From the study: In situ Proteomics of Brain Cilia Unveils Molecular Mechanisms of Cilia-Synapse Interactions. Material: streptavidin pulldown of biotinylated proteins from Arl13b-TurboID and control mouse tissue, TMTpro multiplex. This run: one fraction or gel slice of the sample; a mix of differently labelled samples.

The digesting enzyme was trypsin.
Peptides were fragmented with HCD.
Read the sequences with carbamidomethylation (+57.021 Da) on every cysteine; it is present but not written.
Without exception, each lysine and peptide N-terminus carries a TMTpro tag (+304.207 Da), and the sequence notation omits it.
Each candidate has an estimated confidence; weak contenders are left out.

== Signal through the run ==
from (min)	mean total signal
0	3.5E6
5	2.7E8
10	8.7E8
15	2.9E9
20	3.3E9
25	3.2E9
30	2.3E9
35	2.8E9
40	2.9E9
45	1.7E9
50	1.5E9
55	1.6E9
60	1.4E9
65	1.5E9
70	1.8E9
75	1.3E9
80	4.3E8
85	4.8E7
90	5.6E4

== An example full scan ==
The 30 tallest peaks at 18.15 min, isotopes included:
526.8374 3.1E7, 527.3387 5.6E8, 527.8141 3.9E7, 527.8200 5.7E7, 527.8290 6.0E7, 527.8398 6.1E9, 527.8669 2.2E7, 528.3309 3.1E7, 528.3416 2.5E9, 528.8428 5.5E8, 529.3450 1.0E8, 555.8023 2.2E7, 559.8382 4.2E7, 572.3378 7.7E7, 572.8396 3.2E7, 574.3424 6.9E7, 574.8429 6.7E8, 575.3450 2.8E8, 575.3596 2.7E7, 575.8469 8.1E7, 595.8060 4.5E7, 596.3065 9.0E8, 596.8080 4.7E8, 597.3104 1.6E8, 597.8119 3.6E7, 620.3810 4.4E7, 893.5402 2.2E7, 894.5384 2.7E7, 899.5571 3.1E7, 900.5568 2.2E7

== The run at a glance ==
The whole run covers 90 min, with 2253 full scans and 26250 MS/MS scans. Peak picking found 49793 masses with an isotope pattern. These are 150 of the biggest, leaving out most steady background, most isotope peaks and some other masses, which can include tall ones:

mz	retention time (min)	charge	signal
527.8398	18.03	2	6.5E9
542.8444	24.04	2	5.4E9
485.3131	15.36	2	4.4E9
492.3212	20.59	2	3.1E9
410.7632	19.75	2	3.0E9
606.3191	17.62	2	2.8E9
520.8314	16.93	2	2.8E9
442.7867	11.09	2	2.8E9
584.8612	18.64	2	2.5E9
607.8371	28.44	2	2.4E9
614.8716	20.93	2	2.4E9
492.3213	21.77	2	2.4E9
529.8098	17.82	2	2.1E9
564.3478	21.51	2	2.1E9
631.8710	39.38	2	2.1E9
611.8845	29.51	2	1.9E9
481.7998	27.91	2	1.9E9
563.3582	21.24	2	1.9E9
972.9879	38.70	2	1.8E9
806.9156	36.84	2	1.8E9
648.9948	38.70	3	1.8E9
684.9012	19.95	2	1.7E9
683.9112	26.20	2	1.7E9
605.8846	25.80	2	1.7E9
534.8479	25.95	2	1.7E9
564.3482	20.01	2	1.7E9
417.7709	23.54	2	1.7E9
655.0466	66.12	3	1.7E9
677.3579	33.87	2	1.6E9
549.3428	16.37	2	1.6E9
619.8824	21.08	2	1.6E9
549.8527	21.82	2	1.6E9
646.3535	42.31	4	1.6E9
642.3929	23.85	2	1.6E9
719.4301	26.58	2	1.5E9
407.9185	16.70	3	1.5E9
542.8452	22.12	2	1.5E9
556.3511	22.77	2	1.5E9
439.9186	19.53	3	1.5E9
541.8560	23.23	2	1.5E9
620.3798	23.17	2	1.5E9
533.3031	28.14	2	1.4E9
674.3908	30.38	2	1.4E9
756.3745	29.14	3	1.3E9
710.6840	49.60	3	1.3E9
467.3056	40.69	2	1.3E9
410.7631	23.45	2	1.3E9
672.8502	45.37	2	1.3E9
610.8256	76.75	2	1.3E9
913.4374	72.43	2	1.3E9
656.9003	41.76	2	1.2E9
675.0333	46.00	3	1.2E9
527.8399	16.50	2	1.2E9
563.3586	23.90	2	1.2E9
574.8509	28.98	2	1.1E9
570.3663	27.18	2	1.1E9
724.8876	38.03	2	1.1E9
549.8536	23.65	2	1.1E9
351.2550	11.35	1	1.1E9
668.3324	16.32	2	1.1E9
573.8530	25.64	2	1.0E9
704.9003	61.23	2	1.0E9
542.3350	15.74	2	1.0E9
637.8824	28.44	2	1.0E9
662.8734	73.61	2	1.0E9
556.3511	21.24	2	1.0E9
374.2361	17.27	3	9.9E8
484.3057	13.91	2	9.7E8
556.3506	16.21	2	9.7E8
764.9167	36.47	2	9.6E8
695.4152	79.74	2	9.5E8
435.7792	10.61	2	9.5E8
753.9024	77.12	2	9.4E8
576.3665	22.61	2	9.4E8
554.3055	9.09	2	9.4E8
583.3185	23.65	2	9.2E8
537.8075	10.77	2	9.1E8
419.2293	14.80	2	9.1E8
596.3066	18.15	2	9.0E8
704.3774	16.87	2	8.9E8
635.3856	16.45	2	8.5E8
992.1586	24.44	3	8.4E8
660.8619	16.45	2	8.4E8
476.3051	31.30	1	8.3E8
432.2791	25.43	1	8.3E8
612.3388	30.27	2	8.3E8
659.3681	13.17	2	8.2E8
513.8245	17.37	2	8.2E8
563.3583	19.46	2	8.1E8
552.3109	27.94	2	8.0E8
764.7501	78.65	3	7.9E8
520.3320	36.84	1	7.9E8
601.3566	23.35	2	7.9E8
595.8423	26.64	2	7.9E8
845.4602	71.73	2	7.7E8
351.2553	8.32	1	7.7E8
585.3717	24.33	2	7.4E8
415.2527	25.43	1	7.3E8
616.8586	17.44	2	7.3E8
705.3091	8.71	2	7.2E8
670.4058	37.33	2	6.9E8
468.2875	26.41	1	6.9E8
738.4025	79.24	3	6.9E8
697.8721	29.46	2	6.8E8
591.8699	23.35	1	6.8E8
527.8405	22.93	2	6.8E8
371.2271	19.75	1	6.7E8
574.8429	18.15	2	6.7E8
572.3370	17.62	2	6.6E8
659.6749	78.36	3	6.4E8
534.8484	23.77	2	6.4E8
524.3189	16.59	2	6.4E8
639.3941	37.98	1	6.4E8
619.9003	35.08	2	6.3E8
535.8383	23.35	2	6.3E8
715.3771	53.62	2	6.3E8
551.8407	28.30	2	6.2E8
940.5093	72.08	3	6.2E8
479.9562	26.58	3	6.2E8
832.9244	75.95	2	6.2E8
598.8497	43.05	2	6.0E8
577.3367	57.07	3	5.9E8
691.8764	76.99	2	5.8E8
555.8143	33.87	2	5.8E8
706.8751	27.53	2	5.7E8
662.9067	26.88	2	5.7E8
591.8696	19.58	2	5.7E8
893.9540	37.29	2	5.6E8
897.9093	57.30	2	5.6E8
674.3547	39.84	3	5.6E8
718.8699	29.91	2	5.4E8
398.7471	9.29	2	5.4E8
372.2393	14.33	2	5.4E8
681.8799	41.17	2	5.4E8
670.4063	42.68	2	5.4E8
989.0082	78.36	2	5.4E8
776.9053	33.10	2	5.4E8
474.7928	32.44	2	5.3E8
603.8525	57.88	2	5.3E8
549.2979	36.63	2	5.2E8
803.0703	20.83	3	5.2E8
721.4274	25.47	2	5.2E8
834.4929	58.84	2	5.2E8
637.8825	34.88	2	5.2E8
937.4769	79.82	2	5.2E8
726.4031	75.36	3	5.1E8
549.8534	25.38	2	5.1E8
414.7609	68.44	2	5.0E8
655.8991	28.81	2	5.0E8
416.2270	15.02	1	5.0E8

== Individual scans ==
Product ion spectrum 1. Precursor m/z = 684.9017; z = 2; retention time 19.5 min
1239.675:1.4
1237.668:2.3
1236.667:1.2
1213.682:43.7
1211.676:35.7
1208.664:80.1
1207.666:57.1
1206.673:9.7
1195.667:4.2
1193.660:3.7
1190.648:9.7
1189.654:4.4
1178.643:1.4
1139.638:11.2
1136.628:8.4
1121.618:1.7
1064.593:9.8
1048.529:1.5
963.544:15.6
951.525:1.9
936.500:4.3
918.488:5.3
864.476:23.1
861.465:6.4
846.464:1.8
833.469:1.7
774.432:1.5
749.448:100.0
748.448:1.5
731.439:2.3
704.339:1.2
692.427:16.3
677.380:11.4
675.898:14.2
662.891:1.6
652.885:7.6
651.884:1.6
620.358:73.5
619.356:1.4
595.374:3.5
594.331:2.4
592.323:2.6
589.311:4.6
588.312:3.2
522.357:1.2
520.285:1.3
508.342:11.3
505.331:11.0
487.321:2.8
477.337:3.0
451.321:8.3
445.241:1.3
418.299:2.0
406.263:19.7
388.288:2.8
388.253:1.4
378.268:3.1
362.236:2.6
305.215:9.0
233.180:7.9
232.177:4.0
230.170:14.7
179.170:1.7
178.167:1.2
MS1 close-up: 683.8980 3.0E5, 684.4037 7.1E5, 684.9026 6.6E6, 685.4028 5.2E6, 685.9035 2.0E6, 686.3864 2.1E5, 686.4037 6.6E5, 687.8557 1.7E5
Top hit: TVDGPSGK
Certainty: firm, 99%
Source protein: Glyceraldehyde-3-phosphate dehydrogenase (Gapdh, P16858)
Fragment matches:
749.448  y5
620.358  b3
864.476  y6
406.263  b1
692.427  y4
963.544  y7
675.898  prec-H2O^2
677.380  b4
508.342  y2
505.331  b2
305.215  intact tag
451.321  y1
861.465  b6
918.488  b7
595.374  y3
378.268  a1
477.337  a2
487.321  b2-H2O
731.439  y5-H2O
846.464  y6-H2O
833.469  a6
774.432  b5

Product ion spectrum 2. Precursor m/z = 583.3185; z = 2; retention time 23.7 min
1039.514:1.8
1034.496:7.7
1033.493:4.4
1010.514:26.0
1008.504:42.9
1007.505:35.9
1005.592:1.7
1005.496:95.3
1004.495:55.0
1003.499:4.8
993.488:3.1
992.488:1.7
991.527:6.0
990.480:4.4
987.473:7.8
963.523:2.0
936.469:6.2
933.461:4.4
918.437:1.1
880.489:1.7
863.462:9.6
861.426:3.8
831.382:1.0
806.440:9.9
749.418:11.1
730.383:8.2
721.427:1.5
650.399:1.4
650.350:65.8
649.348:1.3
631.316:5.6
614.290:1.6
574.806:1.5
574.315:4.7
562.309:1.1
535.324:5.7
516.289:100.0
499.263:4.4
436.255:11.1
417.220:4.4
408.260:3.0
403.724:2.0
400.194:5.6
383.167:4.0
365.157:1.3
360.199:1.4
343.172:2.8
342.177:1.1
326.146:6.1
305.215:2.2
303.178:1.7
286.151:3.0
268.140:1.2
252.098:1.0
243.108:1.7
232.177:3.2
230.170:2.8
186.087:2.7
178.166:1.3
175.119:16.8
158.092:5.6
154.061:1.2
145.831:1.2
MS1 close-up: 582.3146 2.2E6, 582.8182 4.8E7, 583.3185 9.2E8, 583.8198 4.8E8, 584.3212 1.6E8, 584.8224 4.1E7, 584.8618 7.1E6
Top hit: MVDVGGQR
Certainty: firm, 99%
Source protein: Guanine nucleotide-binding protein subunit alpha-11 (Gna11, P21278) (or a close relative)
Fragment matches:
516.289  y5
650.350  b3
175.119  y1
436.255  b1
749.418  b4
806.440  b5
863.462  b6
730.383  y7
991.527  b7
535.324  b2
400.194  y4-NH3
631.316  y6
158.092  y1-NH3
574.315  prec-H2O^2
417.220  y4
499.263  y5-NH3
286.151  y2-NH3
408.260  a1
343.172  y3-NH3
186.087  GQ internal
305.215  intact tag
963.523  a7
243.108  GGQ internal
303.178  y2
614.290  y6-NH3
721.427  a4
574.806  prec-NH3^2
360.199  y3
342.177  VGGQ internal

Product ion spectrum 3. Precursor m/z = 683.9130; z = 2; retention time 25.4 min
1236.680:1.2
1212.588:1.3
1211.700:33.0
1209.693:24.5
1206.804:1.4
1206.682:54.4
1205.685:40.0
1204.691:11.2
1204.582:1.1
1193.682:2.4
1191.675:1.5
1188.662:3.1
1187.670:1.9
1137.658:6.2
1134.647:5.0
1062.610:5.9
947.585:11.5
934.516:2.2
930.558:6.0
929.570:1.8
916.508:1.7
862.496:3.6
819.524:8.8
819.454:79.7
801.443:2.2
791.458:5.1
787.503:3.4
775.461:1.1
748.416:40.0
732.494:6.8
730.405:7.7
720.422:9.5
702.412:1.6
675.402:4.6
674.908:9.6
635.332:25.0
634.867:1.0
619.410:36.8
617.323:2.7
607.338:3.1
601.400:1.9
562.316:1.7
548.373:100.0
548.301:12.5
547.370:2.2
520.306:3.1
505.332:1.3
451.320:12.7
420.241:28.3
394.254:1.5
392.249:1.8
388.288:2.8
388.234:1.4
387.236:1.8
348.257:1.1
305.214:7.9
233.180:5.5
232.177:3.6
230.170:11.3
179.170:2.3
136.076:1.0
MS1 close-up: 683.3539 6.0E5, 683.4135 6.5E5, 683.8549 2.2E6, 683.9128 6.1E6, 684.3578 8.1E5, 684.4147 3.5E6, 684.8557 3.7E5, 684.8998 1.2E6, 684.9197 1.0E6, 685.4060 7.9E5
Top hit: DQSIAPK
Certainty: firm, 99%
Source protein: Dolichyl-diphosphooligosaccharide--protein glycosyltransferase subunit 2 (Rpn2, Q9DBG6)
Fragment matches:
548.373  y2
819.454  b5
748.416  b4
619.410  y3
420.241  b1
635.332  b3
451.320  y1
548.301  b2
947.585  y6
674.908  prec-H2O^2
720.422  a4
819.524  y5
305.214  intact tag
730.405  b4-H2O
732.494  y4
930.558  y6-NH3
791.458  a5
675.402  prec-NH3^2
520.306  a2
607.338  a3
617.323  b3-H2O
801.443  b5-H2O
601.400  y3-H2O
392.249  a1
929.570  y6-H2O
916.508  b6

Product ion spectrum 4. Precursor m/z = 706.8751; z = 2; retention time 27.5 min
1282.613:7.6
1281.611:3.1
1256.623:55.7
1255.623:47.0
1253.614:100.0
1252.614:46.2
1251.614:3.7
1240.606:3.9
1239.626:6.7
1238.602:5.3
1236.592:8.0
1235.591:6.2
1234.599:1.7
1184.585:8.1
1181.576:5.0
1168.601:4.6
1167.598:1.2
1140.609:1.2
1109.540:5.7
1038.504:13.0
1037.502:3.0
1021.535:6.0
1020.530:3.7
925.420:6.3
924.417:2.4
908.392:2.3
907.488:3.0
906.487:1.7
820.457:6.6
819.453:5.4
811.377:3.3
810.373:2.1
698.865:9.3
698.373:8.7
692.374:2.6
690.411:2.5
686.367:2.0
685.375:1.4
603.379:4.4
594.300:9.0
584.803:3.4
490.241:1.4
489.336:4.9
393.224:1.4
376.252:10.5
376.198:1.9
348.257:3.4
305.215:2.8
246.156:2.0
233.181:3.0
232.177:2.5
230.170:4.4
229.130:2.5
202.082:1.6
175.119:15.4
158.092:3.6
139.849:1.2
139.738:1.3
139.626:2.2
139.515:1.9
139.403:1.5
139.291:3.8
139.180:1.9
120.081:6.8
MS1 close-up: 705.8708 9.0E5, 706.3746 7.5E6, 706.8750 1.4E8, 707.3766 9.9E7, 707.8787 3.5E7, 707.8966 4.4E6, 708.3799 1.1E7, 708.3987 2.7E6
Top hit: ALNSESNFAR
Certainty: firm, 99%
Source protein: Citrate synthase, mitochondrial (Cs, Q9CZU6)
Fragment matches:
175.119  y1
376.252  b1
594.300  y5
120.081  immonium F
819.453  b5
489.336  b2
603.379  b3
1020.530  b7
158.092  y1-NH3
348.257  a1
1037.502  y9
305.215  intact tag
229.130  y2-NH3
690.411  b4
924.417  y8
810.373  y7
246.156  y2
376.198  y3-NH3
906.487  b6
393.224  y3
490.241  y4-NH3
1167.598  b8

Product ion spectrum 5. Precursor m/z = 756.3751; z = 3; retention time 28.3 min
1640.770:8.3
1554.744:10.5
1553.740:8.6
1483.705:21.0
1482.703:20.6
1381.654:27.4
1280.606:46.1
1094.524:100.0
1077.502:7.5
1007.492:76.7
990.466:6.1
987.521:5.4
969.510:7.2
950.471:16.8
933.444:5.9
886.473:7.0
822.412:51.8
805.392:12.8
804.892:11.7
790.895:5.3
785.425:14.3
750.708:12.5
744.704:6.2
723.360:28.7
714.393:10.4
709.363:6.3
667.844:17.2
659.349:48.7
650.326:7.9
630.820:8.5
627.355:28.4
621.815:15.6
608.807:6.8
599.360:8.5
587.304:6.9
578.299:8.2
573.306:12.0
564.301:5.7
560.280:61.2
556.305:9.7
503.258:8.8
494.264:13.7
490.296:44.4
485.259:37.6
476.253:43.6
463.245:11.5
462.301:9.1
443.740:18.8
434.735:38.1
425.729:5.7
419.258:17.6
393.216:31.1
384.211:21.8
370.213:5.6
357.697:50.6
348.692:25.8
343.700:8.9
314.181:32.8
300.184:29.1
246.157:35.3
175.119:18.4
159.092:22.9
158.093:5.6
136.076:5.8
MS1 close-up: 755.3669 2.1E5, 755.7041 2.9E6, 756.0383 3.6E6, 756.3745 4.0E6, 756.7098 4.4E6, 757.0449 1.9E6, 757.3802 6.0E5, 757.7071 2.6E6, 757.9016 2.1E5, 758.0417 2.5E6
Top hit: NAHSATTWSGQYVGGAEAR
Certainty: firm, 99%
Source protein: Streptavidin (P22629, Streptomyces avidinii), a common contaminant
Fragment matches:
1094.524  y11
1007.492  y10
560.280  y6
822.412  y8
357.697  b4^2
659.349  y7
1280.606  y12
490.296  b2
434.735  b6-H2O^2
485.259  b7-H2O^2
246.157  y2
314.181  b3^2
393.216  b5^2
723.360  b11^2
627.355  b3
1381.654  y13
348.692  b4-H2O^2
159.092  immonium W
384.211  b5-H2O^2
1483.705  y14 iso1
1482.703  y14
443.740  b6^2
175.119  y1
419.258  b1
950.471  y9
621.815  b9-H2O^2
785.425  b5
494.264  b7^2
805.392  y8-NH3
750.708  prec-NH3^3
804.892  b12^2
1554.744  y15 iso1
714.393  b4
462.301  a2
503.258  y5
1553.740  y15
599.360  a3
630.820  b9^2
1640.770  y16
578.299  b8-H2O^2
650.326  b10-H2O^2
1077.502  y11-NH3
969.510  b7-H2O
886.473  b6
587.304  b8^2
990.466  y10-NH3
933.444  y9-NH3
136.076  immonium Y
158.093  y1-NH3
987.521  b7

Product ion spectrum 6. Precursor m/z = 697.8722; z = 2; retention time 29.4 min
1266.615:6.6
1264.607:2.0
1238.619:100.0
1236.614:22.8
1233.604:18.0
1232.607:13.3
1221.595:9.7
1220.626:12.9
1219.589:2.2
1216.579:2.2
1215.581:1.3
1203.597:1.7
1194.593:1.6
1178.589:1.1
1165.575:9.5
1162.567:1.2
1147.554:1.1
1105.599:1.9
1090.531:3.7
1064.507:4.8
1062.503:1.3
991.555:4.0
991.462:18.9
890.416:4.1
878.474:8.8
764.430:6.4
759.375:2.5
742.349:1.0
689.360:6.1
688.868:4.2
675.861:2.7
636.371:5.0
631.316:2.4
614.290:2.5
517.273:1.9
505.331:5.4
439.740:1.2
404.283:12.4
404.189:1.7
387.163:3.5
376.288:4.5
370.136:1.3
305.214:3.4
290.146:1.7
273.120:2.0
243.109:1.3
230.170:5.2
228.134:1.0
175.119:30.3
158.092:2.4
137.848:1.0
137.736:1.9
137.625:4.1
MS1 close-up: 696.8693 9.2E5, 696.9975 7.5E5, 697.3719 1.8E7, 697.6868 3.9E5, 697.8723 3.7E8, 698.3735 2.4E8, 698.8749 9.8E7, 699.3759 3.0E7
Top hit: VTMQNLNDR
Certainty: firm, 99%
Source protein: Keratin, type I cytoskeletal 10 (KRT10, P13645, Homo sapiens) (or a close relative), a common contaminant
Fragment matches:
175.119  y1
991.462  y8
1220.626  b8
404.283  b1
878.474  b5
764.430  b4
689.360  prec-NH3^2
505.331  b2
636.371  b3
376.288  a1
688.868  prec-H2O^2
890.416  y7
991.555  b6
387.163  y3-NH3
305.214  intact tag
759.375  y6
614.290  y5-NH3
158.092  y1-NH3
631.316  y5
273.120  y2-NH3
1105.599  b7
517.273  y4
1203.597  b8-NH3
290.146  y2
404.189  y3
742.349  y6-NH3

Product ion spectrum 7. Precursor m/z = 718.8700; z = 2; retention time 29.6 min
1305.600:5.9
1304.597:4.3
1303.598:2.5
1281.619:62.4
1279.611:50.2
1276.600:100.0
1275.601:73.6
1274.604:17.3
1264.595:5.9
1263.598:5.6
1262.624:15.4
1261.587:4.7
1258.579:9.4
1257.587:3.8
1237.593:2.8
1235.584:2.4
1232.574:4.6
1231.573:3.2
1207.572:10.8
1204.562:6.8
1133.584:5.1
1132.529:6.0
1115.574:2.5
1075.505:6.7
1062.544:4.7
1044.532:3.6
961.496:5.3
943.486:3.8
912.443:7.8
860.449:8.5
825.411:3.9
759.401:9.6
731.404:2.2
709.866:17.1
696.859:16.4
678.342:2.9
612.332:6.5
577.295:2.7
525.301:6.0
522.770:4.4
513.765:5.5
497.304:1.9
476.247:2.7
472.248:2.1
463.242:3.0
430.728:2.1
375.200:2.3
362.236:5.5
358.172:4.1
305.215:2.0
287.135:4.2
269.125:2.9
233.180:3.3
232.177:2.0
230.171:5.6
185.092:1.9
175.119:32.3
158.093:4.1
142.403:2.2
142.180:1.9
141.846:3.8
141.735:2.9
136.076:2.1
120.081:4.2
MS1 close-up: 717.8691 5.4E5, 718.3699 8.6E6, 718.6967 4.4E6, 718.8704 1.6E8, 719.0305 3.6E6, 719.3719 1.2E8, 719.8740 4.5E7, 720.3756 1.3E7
Top hit: GYSFTTTAER
Certainty: firm, 99%
Source protein: Actin, cytoplasmic 2 (Actg1, P63260) (or a close relative)
Fragment matches:
175.119  y1
709.866  prec-H2O^2
1262.624  b9
759.401  b4
860.449  b5
912.443  y8
1075.505  y9
612.332  b3
525.301  b2
362.236  b1
961.496  b6
1133.584  b8
1062.544  b7
120.081  immonium F
287.135  y2-NH3
358.172  y3-NH3
158.093  y1-NH3
825.411  y7
943.486  b6-H2O
1044.532  b7-H2O
678.342  y6
577.295  y5
476.247  y4
1115.574  b8-H2O
375.200  y3
731.404  a4
136.076  immonium Y
305.215  intact tag
497.304  a2

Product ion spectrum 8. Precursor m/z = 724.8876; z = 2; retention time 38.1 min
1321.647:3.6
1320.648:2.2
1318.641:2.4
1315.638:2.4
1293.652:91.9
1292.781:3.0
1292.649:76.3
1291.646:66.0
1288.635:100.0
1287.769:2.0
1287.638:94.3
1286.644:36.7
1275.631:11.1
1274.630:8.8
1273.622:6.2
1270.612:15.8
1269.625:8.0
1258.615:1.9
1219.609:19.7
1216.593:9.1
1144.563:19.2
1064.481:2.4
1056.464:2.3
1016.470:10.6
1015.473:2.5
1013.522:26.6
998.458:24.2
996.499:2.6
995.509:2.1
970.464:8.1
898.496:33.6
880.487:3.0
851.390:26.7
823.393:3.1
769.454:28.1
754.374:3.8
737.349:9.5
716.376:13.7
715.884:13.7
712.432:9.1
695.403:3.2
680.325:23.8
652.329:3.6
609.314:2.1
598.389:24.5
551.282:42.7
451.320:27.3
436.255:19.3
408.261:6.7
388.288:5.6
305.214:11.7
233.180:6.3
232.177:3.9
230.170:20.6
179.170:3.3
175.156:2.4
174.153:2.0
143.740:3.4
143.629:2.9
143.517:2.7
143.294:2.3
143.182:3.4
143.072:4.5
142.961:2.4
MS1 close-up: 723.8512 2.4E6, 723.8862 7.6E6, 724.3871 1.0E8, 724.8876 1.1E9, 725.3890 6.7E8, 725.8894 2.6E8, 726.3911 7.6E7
Top hit: MDEGNFK
Certainty: firm, 99%
Source protein: Neural cell adhesion molecule 1 (Ncam1, P13595)
Fragment matches:
551.282  b2
898.496  y5
769.454  y4
451.320  y1
851.390  b5
1013.522  y6
598.389  y2
998.458  b6
680.325  b3
436.255  b1
715.884  prec-H2O^2
716.376  prec-NH3^2
305.214  intact tag
737.349  b4
712.432  y3
970.464  a6
408.261  a1
652.329  a3
695.403  y3-NH3
823.393  a5
880.487  y5-H2O
996.499  y6-NH3
995.509  y6-H2O

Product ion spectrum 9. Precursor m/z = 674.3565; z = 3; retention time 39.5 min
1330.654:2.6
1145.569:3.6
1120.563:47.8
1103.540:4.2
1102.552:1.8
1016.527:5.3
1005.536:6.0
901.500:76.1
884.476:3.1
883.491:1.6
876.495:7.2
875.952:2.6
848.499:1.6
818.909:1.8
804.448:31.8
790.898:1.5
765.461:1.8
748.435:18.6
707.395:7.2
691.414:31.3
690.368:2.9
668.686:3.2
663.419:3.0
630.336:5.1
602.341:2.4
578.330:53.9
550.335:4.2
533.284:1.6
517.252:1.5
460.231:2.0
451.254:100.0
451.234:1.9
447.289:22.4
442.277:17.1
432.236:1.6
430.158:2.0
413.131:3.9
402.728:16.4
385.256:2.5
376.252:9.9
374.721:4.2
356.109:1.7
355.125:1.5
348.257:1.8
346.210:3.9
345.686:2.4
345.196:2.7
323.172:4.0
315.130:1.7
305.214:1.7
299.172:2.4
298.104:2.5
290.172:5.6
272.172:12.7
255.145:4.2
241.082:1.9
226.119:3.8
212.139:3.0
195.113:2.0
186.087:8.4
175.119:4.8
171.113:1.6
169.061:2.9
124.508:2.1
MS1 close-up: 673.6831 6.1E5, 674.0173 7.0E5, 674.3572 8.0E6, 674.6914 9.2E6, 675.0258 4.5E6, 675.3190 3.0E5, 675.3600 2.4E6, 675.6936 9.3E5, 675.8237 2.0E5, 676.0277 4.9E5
Top hit: AAMLGQEDPPQHGLPR
Certainty: firm, 99%
Source protein: Fatty acid synthase (Fasn, P19096)
Fragment matches:
451.254  y8^2
901.500  y8
578.330  b3
1120.563  b8
804.448  y7
691.414  b4
447.289  b2
748.435  b5
442.277  y4
402.728  y7^2
272.172  y2
376.252  b1
186.087  GQ internal
876.495  b6
707.395  y6
1005.536  b7
290.172  y5^2
1016.527  y9
630.336  PPQHGL internal
175.119  y1
1103.540  b8-NH3
255.145  y2-NH3
550.335  a3
323.172  PPQ internal
226.119  PQ internal
1145.569  y10
668.686  prec-NH3^3
884.476  y8-NH3
663.419  a4
690.368  y6-NH3
1330.654  y12
385.256  y3
345.686  y6-NH3^2
299.172  LGQ internal
195.113  PP internal
460.231  PPQH internal
430.158  GQED internal
818.909  b13^2
1102.552  b8-H2O
348.257  a1
315.130  GQE internal
305.214  intact tag
171.113  LG internal
848.499  a6
533.284  PQHGL internal
517.252  PPQHG internal

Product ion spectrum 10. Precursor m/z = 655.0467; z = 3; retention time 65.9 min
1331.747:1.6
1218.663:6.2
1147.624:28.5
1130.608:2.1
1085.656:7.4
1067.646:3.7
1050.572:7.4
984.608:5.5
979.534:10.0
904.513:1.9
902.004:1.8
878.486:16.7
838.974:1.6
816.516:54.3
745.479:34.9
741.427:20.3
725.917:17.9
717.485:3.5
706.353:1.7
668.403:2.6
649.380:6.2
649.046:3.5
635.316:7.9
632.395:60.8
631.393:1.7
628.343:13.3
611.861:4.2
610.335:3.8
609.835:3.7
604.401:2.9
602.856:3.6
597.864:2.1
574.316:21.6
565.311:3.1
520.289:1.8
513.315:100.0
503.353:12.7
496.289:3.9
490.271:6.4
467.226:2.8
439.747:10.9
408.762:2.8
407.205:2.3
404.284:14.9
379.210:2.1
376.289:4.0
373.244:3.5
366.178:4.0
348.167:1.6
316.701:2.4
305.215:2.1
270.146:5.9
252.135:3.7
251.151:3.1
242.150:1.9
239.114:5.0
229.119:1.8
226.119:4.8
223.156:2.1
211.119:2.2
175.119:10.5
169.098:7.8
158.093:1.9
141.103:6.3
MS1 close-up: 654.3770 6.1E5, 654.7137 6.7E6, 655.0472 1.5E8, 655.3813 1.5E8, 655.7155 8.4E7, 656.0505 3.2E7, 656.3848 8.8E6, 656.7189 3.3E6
Top hit: VVEIAPATHLDPQLR
Certainty: firm, 99%
Source protein: Pyruvate carboxylase, mitochondrial (Pc, Q05920)
Fragment matches:
513.315  y4
632.395  b3
816.516  b5
745.479  b4
1147.624  y10
574.316  y10^2
741.427  y6
725.917  b11^2
878.486  y7
404.284  b1
628.343  y5
503.353  b2
439.747  y7^2
175.119  y1
979.534  y8
635.316  PATHLD internal
169.098  AP internal
1050.572  y9
1085.656  b8
490.271  y8^2
141.103  AP-CO internal
1218.663  y11
649.380  prec-NH3^3
270.146  PAT internal
984.608  b7
239.114  TH internal
226.119  PQ internal
611.861  b9^2
366.178  HLD internal
376.289  a1
496.289  y4-NH3
610.335  y5-H2O
1067.646  b8-H2O
252.135  PAT-H2O internal
609.835  y11^2
602.856  b9-H2O^2
649.046  prec-H2O^3
717.485  a4
565.311  y10-H2O^2
251.151  HL internal
604.401  a3
467.226  THLD internal
668.403  b10^2
407.205  PATH internal
211.119  TH-CO internal
223.156  HL-CO internal
1130.608  y10-NH3
305.215  intact tag
158.093  y1-NH3
242.150  QL internal
229.119  VE internal
520.289  PATHL internal
1331.747  y12

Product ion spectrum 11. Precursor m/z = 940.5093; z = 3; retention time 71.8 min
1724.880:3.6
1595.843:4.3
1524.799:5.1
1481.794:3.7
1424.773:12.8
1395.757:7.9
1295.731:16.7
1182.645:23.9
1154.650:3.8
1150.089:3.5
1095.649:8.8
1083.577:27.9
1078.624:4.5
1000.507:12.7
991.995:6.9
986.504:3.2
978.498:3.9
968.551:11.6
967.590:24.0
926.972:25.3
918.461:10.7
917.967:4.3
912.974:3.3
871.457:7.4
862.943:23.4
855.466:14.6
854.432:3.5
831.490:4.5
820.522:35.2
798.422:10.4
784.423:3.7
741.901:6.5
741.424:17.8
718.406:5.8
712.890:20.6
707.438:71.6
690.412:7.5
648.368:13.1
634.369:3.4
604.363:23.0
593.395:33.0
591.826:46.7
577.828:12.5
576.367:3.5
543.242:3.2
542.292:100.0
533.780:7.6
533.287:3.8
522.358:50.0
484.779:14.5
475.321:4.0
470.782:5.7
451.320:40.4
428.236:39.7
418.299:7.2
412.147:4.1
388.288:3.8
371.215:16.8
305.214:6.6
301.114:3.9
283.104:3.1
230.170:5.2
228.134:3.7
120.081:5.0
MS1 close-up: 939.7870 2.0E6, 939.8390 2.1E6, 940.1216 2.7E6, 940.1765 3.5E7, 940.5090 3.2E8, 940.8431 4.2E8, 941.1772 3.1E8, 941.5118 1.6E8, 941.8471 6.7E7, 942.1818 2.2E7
Top hit: LGEHNIDVLEGNEQFINAAK
Certainty: firm, 99%
Source protein: Trypsin (P00761, Sus scrofa), a common contaminant
Fragment matches:
542.292  b7^2
707.438  y4
522.358  y2
591.826  b8^2
451.320  y1
428.236  b5^2
820.522  y5
593.395  y3
1083.577  b7
926.972  b14^2
967.590  y6
1182.645  b8
862.943  b13^2
604.363  b3
712.890  b10^2
741.424  b4
371.215  b4^2
1295.731  b9
855.466  b5
484.779  b6^2
648.368  b9^2
1424.773  b10
1000.507  b15^2
968.551  b6
918.461  b14-NH3^2
798.422  b12^2
1095.649  y7
1395.757  y10
533.780  b7-NH3^2
690.412  y4-NH3
418.299  b1
991.995  b15-NH3^2
305.214  intact tag
1524.799  y11
120.081  immonium F
1078.624  y7-NH3
1595.843  b12
917.967  b14-H2O^2
475.321  b2
301.114  EGN internal
1154.650  a8
533.287  b7-H2O^2
228.134  NI internal
1481.794  b11
1724.880  b13
854.432  b13-NH3^2
576.367  a3
283.104  EGN-H2O internal

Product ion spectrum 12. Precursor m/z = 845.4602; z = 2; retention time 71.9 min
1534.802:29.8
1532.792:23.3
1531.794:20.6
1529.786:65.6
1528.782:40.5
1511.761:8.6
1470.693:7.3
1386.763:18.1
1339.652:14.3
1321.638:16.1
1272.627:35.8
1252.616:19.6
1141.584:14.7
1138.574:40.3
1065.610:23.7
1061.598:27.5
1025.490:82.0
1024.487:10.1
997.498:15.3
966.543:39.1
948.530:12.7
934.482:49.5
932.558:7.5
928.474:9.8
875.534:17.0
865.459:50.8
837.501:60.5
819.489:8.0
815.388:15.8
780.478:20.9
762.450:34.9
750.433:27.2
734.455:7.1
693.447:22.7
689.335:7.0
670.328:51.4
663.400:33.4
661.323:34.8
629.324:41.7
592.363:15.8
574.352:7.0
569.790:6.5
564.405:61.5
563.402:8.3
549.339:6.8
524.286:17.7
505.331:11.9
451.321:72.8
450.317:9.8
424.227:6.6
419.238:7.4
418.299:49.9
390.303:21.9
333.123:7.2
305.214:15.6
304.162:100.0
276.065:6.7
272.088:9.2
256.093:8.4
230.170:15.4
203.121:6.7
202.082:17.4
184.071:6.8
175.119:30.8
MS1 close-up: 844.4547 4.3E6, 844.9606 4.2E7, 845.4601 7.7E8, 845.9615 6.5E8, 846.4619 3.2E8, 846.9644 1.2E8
Top hit: IMNVIGEPIDER
Certainty: firm, 99%
Source protein: ATP synthase F(1) complex catalytic subunit beta, mitochondrial (Atp5f1b, P56480)
Fragment matches:
304.162  y2
418.299  b1
629.324  y5
1272.627  y11
762.450  b4
175.119  y1
1061.598  b7
390.303  a1
1386.763  b10
875.534  b5
815.388  y7
305.214  intact tag
1141.584  y10
928.474  y8
932.558  b6
734.455  a4
549.339  b2

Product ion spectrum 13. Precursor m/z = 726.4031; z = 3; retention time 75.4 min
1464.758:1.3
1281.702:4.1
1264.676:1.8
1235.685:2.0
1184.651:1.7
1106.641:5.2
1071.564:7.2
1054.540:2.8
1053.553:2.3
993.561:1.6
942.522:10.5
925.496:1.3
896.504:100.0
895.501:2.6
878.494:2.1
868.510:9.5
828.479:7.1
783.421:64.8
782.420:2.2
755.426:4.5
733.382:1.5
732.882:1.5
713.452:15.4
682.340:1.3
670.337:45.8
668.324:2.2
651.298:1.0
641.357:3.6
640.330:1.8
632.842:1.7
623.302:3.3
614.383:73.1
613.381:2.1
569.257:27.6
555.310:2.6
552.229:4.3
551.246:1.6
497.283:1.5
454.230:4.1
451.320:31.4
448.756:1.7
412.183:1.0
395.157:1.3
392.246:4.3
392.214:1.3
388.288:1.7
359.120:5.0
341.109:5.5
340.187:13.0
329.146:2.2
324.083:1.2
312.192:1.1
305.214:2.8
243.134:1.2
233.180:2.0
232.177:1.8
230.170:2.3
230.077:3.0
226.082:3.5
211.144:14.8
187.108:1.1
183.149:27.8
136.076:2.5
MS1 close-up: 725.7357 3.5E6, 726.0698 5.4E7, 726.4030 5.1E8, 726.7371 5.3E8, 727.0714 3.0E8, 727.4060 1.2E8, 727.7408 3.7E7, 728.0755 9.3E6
Top hit: SYDLLPIENDVYK
Certainty: firm, 99%
Source protein: Syntaxin-binding protein 1 (Stxbp1, O08599)
Fragment matches:
896.504  b5
614.383  y2
783.421  b4
670.337  b3
451.320  y1
183.149  LP-CO internal
569.257  PIEND internal
713.452  y3
211.144  LP internal
340.187  PIE internal
942.522  y5
868.510  a5
1071.564  y6
828.479  y4
341.109  END-H2O internal
1106.641  b7
359.120  END internal
755.426  a4
392.246  b1
454.230  PIEN internal
1281.702  y8
641.357  y8^2
230.077  ND internal
1054.540  y6-NH3
305.214  intact tag
555.310  b2
136.076  immonium Y
1053.553  y6-H2O
329.146  NDV internal
668.324  PIENDV internal
878.494  b5-H2O
1235.685  b8
1264.676  y8-NH3
1184.651  y7
632.842  y8-NH3^2
993.561  b6
1464.758  b10
925.496  y5-NH3
243.134  IE internal

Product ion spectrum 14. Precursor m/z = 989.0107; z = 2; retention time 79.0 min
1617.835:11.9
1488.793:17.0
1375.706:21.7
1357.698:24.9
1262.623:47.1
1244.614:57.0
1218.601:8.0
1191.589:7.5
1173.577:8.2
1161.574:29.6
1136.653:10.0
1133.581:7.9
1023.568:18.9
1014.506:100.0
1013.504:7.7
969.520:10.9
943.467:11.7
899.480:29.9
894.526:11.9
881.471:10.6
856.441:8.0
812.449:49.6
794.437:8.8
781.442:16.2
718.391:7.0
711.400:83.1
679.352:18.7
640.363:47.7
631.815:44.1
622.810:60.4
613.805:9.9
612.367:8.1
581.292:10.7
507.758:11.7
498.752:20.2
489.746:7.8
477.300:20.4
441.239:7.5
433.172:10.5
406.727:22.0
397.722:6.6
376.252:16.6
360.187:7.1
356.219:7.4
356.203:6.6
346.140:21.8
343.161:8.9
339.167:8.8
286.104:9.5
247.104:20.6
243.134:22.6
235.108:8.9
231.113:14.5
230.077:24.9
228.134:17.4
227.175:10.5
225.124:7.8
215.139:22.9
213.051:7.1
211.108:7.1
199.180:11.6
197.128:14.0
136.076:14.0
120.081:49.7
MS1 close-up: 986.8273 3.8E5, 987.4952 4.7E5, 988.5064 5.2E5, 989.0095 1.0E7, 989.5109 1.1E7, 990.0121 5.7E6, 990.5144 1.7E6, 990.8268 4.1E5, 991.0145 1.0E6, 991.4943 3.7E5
Top hit: ATYATSDFTLLELNN
Certainty: firm, 99%
Source protein: Protease 1 (P15636, Achromobacter lyticus), a common contaminant
Fragment matches:
1014.506  b7
711.400  b4
1244.614  b9-H2O
120.081  immonium F
812.449  b5
640.363  b3
1262.623  b9
899.480  b6
1161.574  b8
230.077  y2-NH3
1357.698  b10-H2O
215.139  TL internal
243.134  LE internal
1375.706  b10
247.104  y2
477.300  b2
228.134  LN internal
1488.793  b11
376.252  b1
197.128  TL-H2O internal
136.076  immonium Y
1617.835  b12
199.180  LL-CO internal
881.471  b6-H2O
227.175  LL internal
343.161  y3-NH3
235.108  YA internal
794.437  b5-H2O
612.367  a3
1133.581  a8
225.124  LE-H2O internal
356.219  LLE internal
360.187  y3

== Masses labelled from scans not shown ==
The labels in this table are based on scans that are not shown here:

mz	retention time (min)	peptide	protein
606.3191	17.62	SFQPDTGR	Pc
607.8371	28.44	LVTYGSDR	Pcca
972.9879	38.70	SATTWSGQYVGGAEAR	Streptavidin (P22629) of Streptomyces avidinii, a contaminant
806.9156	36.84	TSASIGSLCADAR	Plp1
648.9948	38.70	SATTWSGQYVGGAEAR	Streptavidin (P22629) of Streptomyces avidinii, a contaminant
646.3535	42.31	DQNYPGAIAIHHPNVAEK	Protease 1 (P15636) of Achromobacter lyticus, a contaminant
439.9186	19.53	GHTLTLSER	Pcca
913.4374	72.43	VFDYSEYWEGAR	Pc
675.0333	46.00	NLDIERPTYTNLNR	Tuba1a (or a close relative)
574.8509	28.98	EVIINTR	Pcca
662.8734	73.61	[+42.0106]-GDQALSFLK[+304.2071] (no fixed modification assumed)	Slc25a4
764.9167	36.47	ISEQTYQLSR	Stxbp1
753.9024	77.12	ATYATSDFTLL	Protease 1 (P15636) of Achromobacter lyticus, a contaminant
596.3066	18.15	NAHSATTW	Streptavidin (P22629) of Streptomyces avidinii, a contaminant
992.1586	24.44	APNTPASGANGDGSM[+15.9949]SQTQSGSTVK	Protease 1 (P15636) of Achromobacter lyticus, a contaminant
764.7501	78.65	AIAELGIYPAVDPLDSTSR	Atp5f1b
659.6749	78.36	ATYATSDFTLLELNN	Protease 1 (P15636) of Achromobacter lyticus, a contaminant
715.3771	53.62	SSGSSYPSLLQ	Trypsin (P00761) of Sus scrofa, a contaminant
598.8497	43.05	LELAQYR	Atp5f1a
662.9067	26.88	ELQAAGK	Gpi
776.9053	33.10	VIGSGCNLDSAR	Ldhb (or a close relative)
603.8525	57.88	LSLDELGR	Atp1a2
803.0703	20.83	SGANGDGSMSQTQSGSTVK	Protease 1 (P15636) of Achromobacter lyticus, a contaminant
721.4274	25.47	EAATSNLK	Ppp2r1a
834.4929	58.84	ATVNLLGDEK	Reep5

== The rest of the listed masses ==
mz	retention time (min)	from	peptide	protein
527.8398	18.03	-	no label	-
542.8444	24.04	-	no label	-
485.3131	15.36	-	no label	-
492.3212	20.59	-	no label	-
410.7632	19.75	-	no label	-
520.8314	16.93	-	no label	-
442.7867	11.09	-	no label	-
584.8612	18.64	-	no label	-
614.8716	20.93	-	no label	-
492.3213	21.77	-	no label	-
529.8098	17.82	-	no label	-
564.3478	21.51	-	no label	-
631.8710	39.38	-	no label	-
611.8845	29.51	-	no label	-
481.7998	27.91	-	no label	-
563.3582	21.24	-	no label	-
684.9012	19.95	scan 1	TVDGPSGK	Gapdh
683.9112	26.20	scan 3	DQSIAPK	Rpn2
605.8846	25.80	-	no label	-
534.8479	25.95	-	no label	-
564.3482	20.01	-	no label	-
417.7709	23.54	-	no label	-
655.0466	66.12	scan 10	VVEIAPATHLDPQLR	Pc
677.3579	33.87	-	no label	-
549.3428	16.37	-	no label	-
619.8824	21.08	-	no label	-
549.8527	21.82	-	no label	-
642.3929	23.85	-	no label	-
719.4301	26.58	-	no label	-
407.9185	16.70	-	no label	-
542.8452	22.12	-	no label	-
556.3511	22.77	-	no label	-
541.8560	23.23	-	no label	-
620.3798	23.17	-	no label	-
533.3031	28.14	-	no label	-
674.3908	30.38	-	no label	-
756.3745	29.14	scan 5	NAHSATTWSGQYVGGAEAR	Streptavidin (P22629) of Streptomyces avidinii, a contaminant
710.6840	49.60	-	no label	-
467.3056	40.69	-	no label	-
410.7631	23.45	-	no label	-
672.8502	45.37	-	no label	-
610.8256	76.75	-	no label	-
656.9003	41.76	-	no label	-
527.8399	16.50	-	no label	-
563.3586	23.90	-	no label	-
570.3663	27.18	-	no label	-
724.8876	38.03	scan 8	MDEGNFK	Ncam1
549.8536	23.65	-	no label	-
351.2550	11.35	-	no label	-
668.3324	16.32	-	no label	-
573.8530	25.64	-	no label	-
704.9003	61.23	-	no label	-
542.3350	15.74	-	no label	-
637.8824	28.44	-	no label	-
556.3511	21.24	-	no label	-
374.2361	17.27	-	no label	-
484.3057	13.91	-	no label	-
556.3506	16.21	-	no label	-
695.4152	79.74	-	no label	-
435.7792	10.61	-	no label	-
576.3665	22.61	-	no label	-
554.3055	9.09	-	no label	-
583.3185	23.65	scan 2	MVDVGGQR	Gna11 (or a close relative)
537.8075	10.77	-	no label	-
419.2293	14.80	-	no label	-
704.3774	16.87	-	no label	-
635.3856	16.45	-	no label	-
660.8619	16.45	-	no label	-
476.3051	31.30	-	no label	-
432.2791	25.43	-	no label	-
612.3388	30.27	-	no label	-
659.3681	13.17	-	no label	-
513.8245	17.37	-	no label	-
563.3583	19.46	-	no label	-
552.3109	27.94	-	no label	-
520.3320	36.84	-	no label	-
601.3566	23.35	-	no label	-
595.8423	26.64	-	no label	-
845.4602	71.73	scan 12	IMNVIGEPIDER	Atp5f1b
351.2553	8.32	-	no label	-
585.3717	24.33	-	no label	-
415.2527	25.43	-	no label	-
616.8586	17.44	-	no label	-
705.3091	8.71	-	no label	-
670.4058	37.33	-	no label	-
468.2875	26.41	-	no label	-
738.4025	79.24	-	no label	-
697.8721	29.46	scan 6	VTMQNLNDR	KRT10 of Homo sapiens (or a close relative), a contaminant
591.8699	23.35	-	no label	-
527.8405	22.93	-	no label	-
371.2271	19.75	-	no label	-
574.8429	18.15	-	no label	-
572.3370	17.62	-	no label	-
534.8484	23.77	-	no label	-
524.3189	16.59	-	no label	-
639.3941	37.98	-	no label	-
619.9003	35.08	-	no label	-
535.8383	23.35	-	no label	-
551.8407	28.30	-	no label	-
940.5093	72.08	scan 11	LGEHNIDVLEGNEQFINAAK	Trypsin (P00761) of Sus scrofa, a contaminant
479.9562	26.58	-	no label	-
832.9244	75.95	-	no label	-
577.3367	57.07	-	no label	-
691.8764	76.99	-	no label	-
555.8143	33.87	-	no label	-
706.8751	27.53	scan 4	ALNSESNFAR	Cs
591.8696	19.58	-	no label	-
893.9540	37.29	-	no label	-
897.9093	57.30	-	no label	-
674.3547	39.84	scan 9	AAMLGQEDPPQHGLPR	Fasn
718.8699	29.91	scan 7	GYSFTTTAER	Actg1 (or a close relative)
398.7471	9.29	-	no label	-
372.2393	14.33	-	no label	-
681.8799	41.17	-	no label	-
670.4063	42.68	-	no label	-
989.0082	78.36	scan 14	ATYATSDFTLLELNN	Protease 1 (P15636) of Achromobacter lyticus, a contaminant
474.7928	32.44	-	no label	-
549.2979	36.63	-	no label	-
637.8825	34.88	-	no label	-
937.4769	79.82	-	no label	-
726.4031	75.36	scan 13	SYDLLPIENDVYK	Stxbp1
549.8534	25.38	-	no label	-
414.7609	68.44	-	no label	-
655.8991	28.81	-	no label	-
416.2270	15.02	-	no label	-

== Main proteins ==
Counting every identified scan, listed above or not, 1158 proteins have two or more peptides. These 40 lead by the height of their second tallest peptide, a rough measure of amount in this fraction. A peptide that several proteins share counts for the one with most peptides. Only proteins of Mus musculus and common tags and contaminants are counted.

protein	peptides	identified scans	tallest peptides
Pyruvate carboxylase, mitochondrial (Pc, Q05920)	77	120	2.8E9 1.7E9 1.3E9
Propionyl-CoA carboxylase alpha chain, mitochondrial (Pcca, Q91ZA3)	38	78	2.4E9 1.5E9 1.1E9
Streptavidin (P22629, Streptomyces avidinii), a common contaminant	26	201	1.8E9 1.3E9 9.0E8
Protease 1 (P15636, Achromobacter lyticus), a common contaminant	37	172	1.6E9 9.4E8 8.4E8
ATP synthase F(1) complex catalytic subunit beta, mitochondrial (Atp5f1b, P56480)	20	30	7.9E8 7.7E8 7.3E7
Trypsin (P00761, Sus scrofa), a common contaminant	9	21	6.3E8 6.2E8 2.8E8
Syntaxin-binding protein 1 (Stxbp1, O08599)	43	72	9.6E8 5.1E8 2.4E8
Actin, cytoplasmic 2 (Actg1, P63260) (or a close relative)	23	33	5.4E8 4.5E8 2.1E8
Neural cell adhesion molecule 1 (Ncam1, P13595)	25	36	1.1E9 4.3E8 2.9E8
Serine/threonine-protein phosphatase 2A 65 kDa regulatory subunit A alpha isoform (Ppp2r1a, Q76MZ3)	14	20	5.2E8 4.2E8 2.1E8
Pyruvate kinase PKM (Pkm, P52480)	19	37	4.8E8 3.5E8 3.2E8
Protein NipSnap homolog 1 (Nipsnap1, O55125)	3	5	3.2E8 3.2E8 1.5E8
Receptor expression-enhancing protein (Reep5, G3X8R0)	7	11	5.2E8 3.1E8 1.3E8
Citrate synthase, mitochondrial (Cs, Q9CZU6)	20	28	5.7E8 2.9E8 2.4E8
Keratin, type I cytoskeletal 9 (KRT9, P35527, Homo sapiens), a common contaminant	25	38	3.5E8 2.8E8 2.1E8
Ezrin (Ezr, P26040)	8	10	3.0E8 2.8E8 4.7E7
Protein phosphatase 3 catalytic subunit alpha (Ppp3ca, P63328)	14	33	4.8E8 2.6E8 1.7E8
Creatine kinase B-type (Ckb, Q04447)	16	28	2.9E8 2.6E8 9.7E7
ATP synthase F(1) complex subunit alpha, mitochondrial (Atp5f1a, Q03265)	22	32	6.0E8 2.5E8 2.0E8
Tubulin alpha-1A chain (Tuba1a, P68369) (or a close relative)	15	22	1.2E9 2.5E8 6.5E7
Sodium/potassium-transporting ATPase subunit alpha-2 (Atp1a2, Q6PIE5)	7	13	5.3E8 2.4E8 5.0E7
Keratin, type II cytoskeletal 2 epidermal (KRT2, P35908, Homo sapiens), a common contaminant	21	38	3.9E8 2.3E8 2.0E8
Keratin, type II cytoskeletal 1 (KRT1, P04264, Homo sapiens), a common contaminant	19	32	4.3E8 2.3E8 8.7E7
Cytoplasmic dynein 1 heavy chain 1 (Dync1h1, Q9JHU4)	58	73	2.2E8 2.2E8 1.4E8
Plasma membrane calcium-transporting ATPase 2 (Atp2b2, Q9R0K7)	13	21	2.9E8 2.2E8 1.8E8
Gamma-enolase (Eno2, P17183)	20	35	4.1E8 2.1E8 1.1E8
ATP synthase peripheral stalk subunit b, mitochondrial (Atp5pb, Q9CQQ7)	11	21	3.6E8 2.1E8 1.1E8
Glyceraldehyde-3-phosphate dehydrogenase (Gapdh, P16858)	23	32	1.7E9 2.0E8 1.9E8
Hexokinase-1 (Hk1, P17710)	11	15	2.7E8 2.0E8 9.1E7
Glycogen phosphorylase, muscle form (Pygm, Q9WUB3)	26	31	4.6E8 1.9E8 1.2E8
Myelin proteolipid protein (Plp1, P60202)	10	17	1.8E9 1.9E8 1.6E8
Sodium/potassium-transporting ATPase subunit alpha-1 (Atp1a1, Q8VDN2)	7	10	2.1E8 1.9E8 1.4E8
Vesicle-fusing ATPase (Nsf, P46460)	19	29	1.9E8 1.8E8 1.5E8
Glycogen phosphorylase, brain form (Pygb, Q8CI94)	16	19	2.0E8 1.8E8 7.7E7
Heat shock cognate 71 kDa protein (Hspa8, P63017)	12	17	2.0E8 1.8E8 5.3E7
Receptor-type tyrosine-protein phosphatase zeta (Ptprz1, B9EKR1)	15	19	3.2E8 1.7E8 2.5E7
14-3-3 protein zeta/delta (Ywhaz, P63101)	8	16	3.4E8 1.7E8 9.0E7
Farnesyl pyrophosphate synthase (Fdps, Q920E5)	6	7	1.7E8 1.7E8 8.2E7
Sodium/potassium-transporting ATPase subunit alpha-3 (Atp1a3, Q6PIC6)	37	55	2.8E8 1.6E8 1.0E8
14-3-3 protein epsilon (Ywhae, P62259)	6	11	1.9E8 1.6E8 3.8E7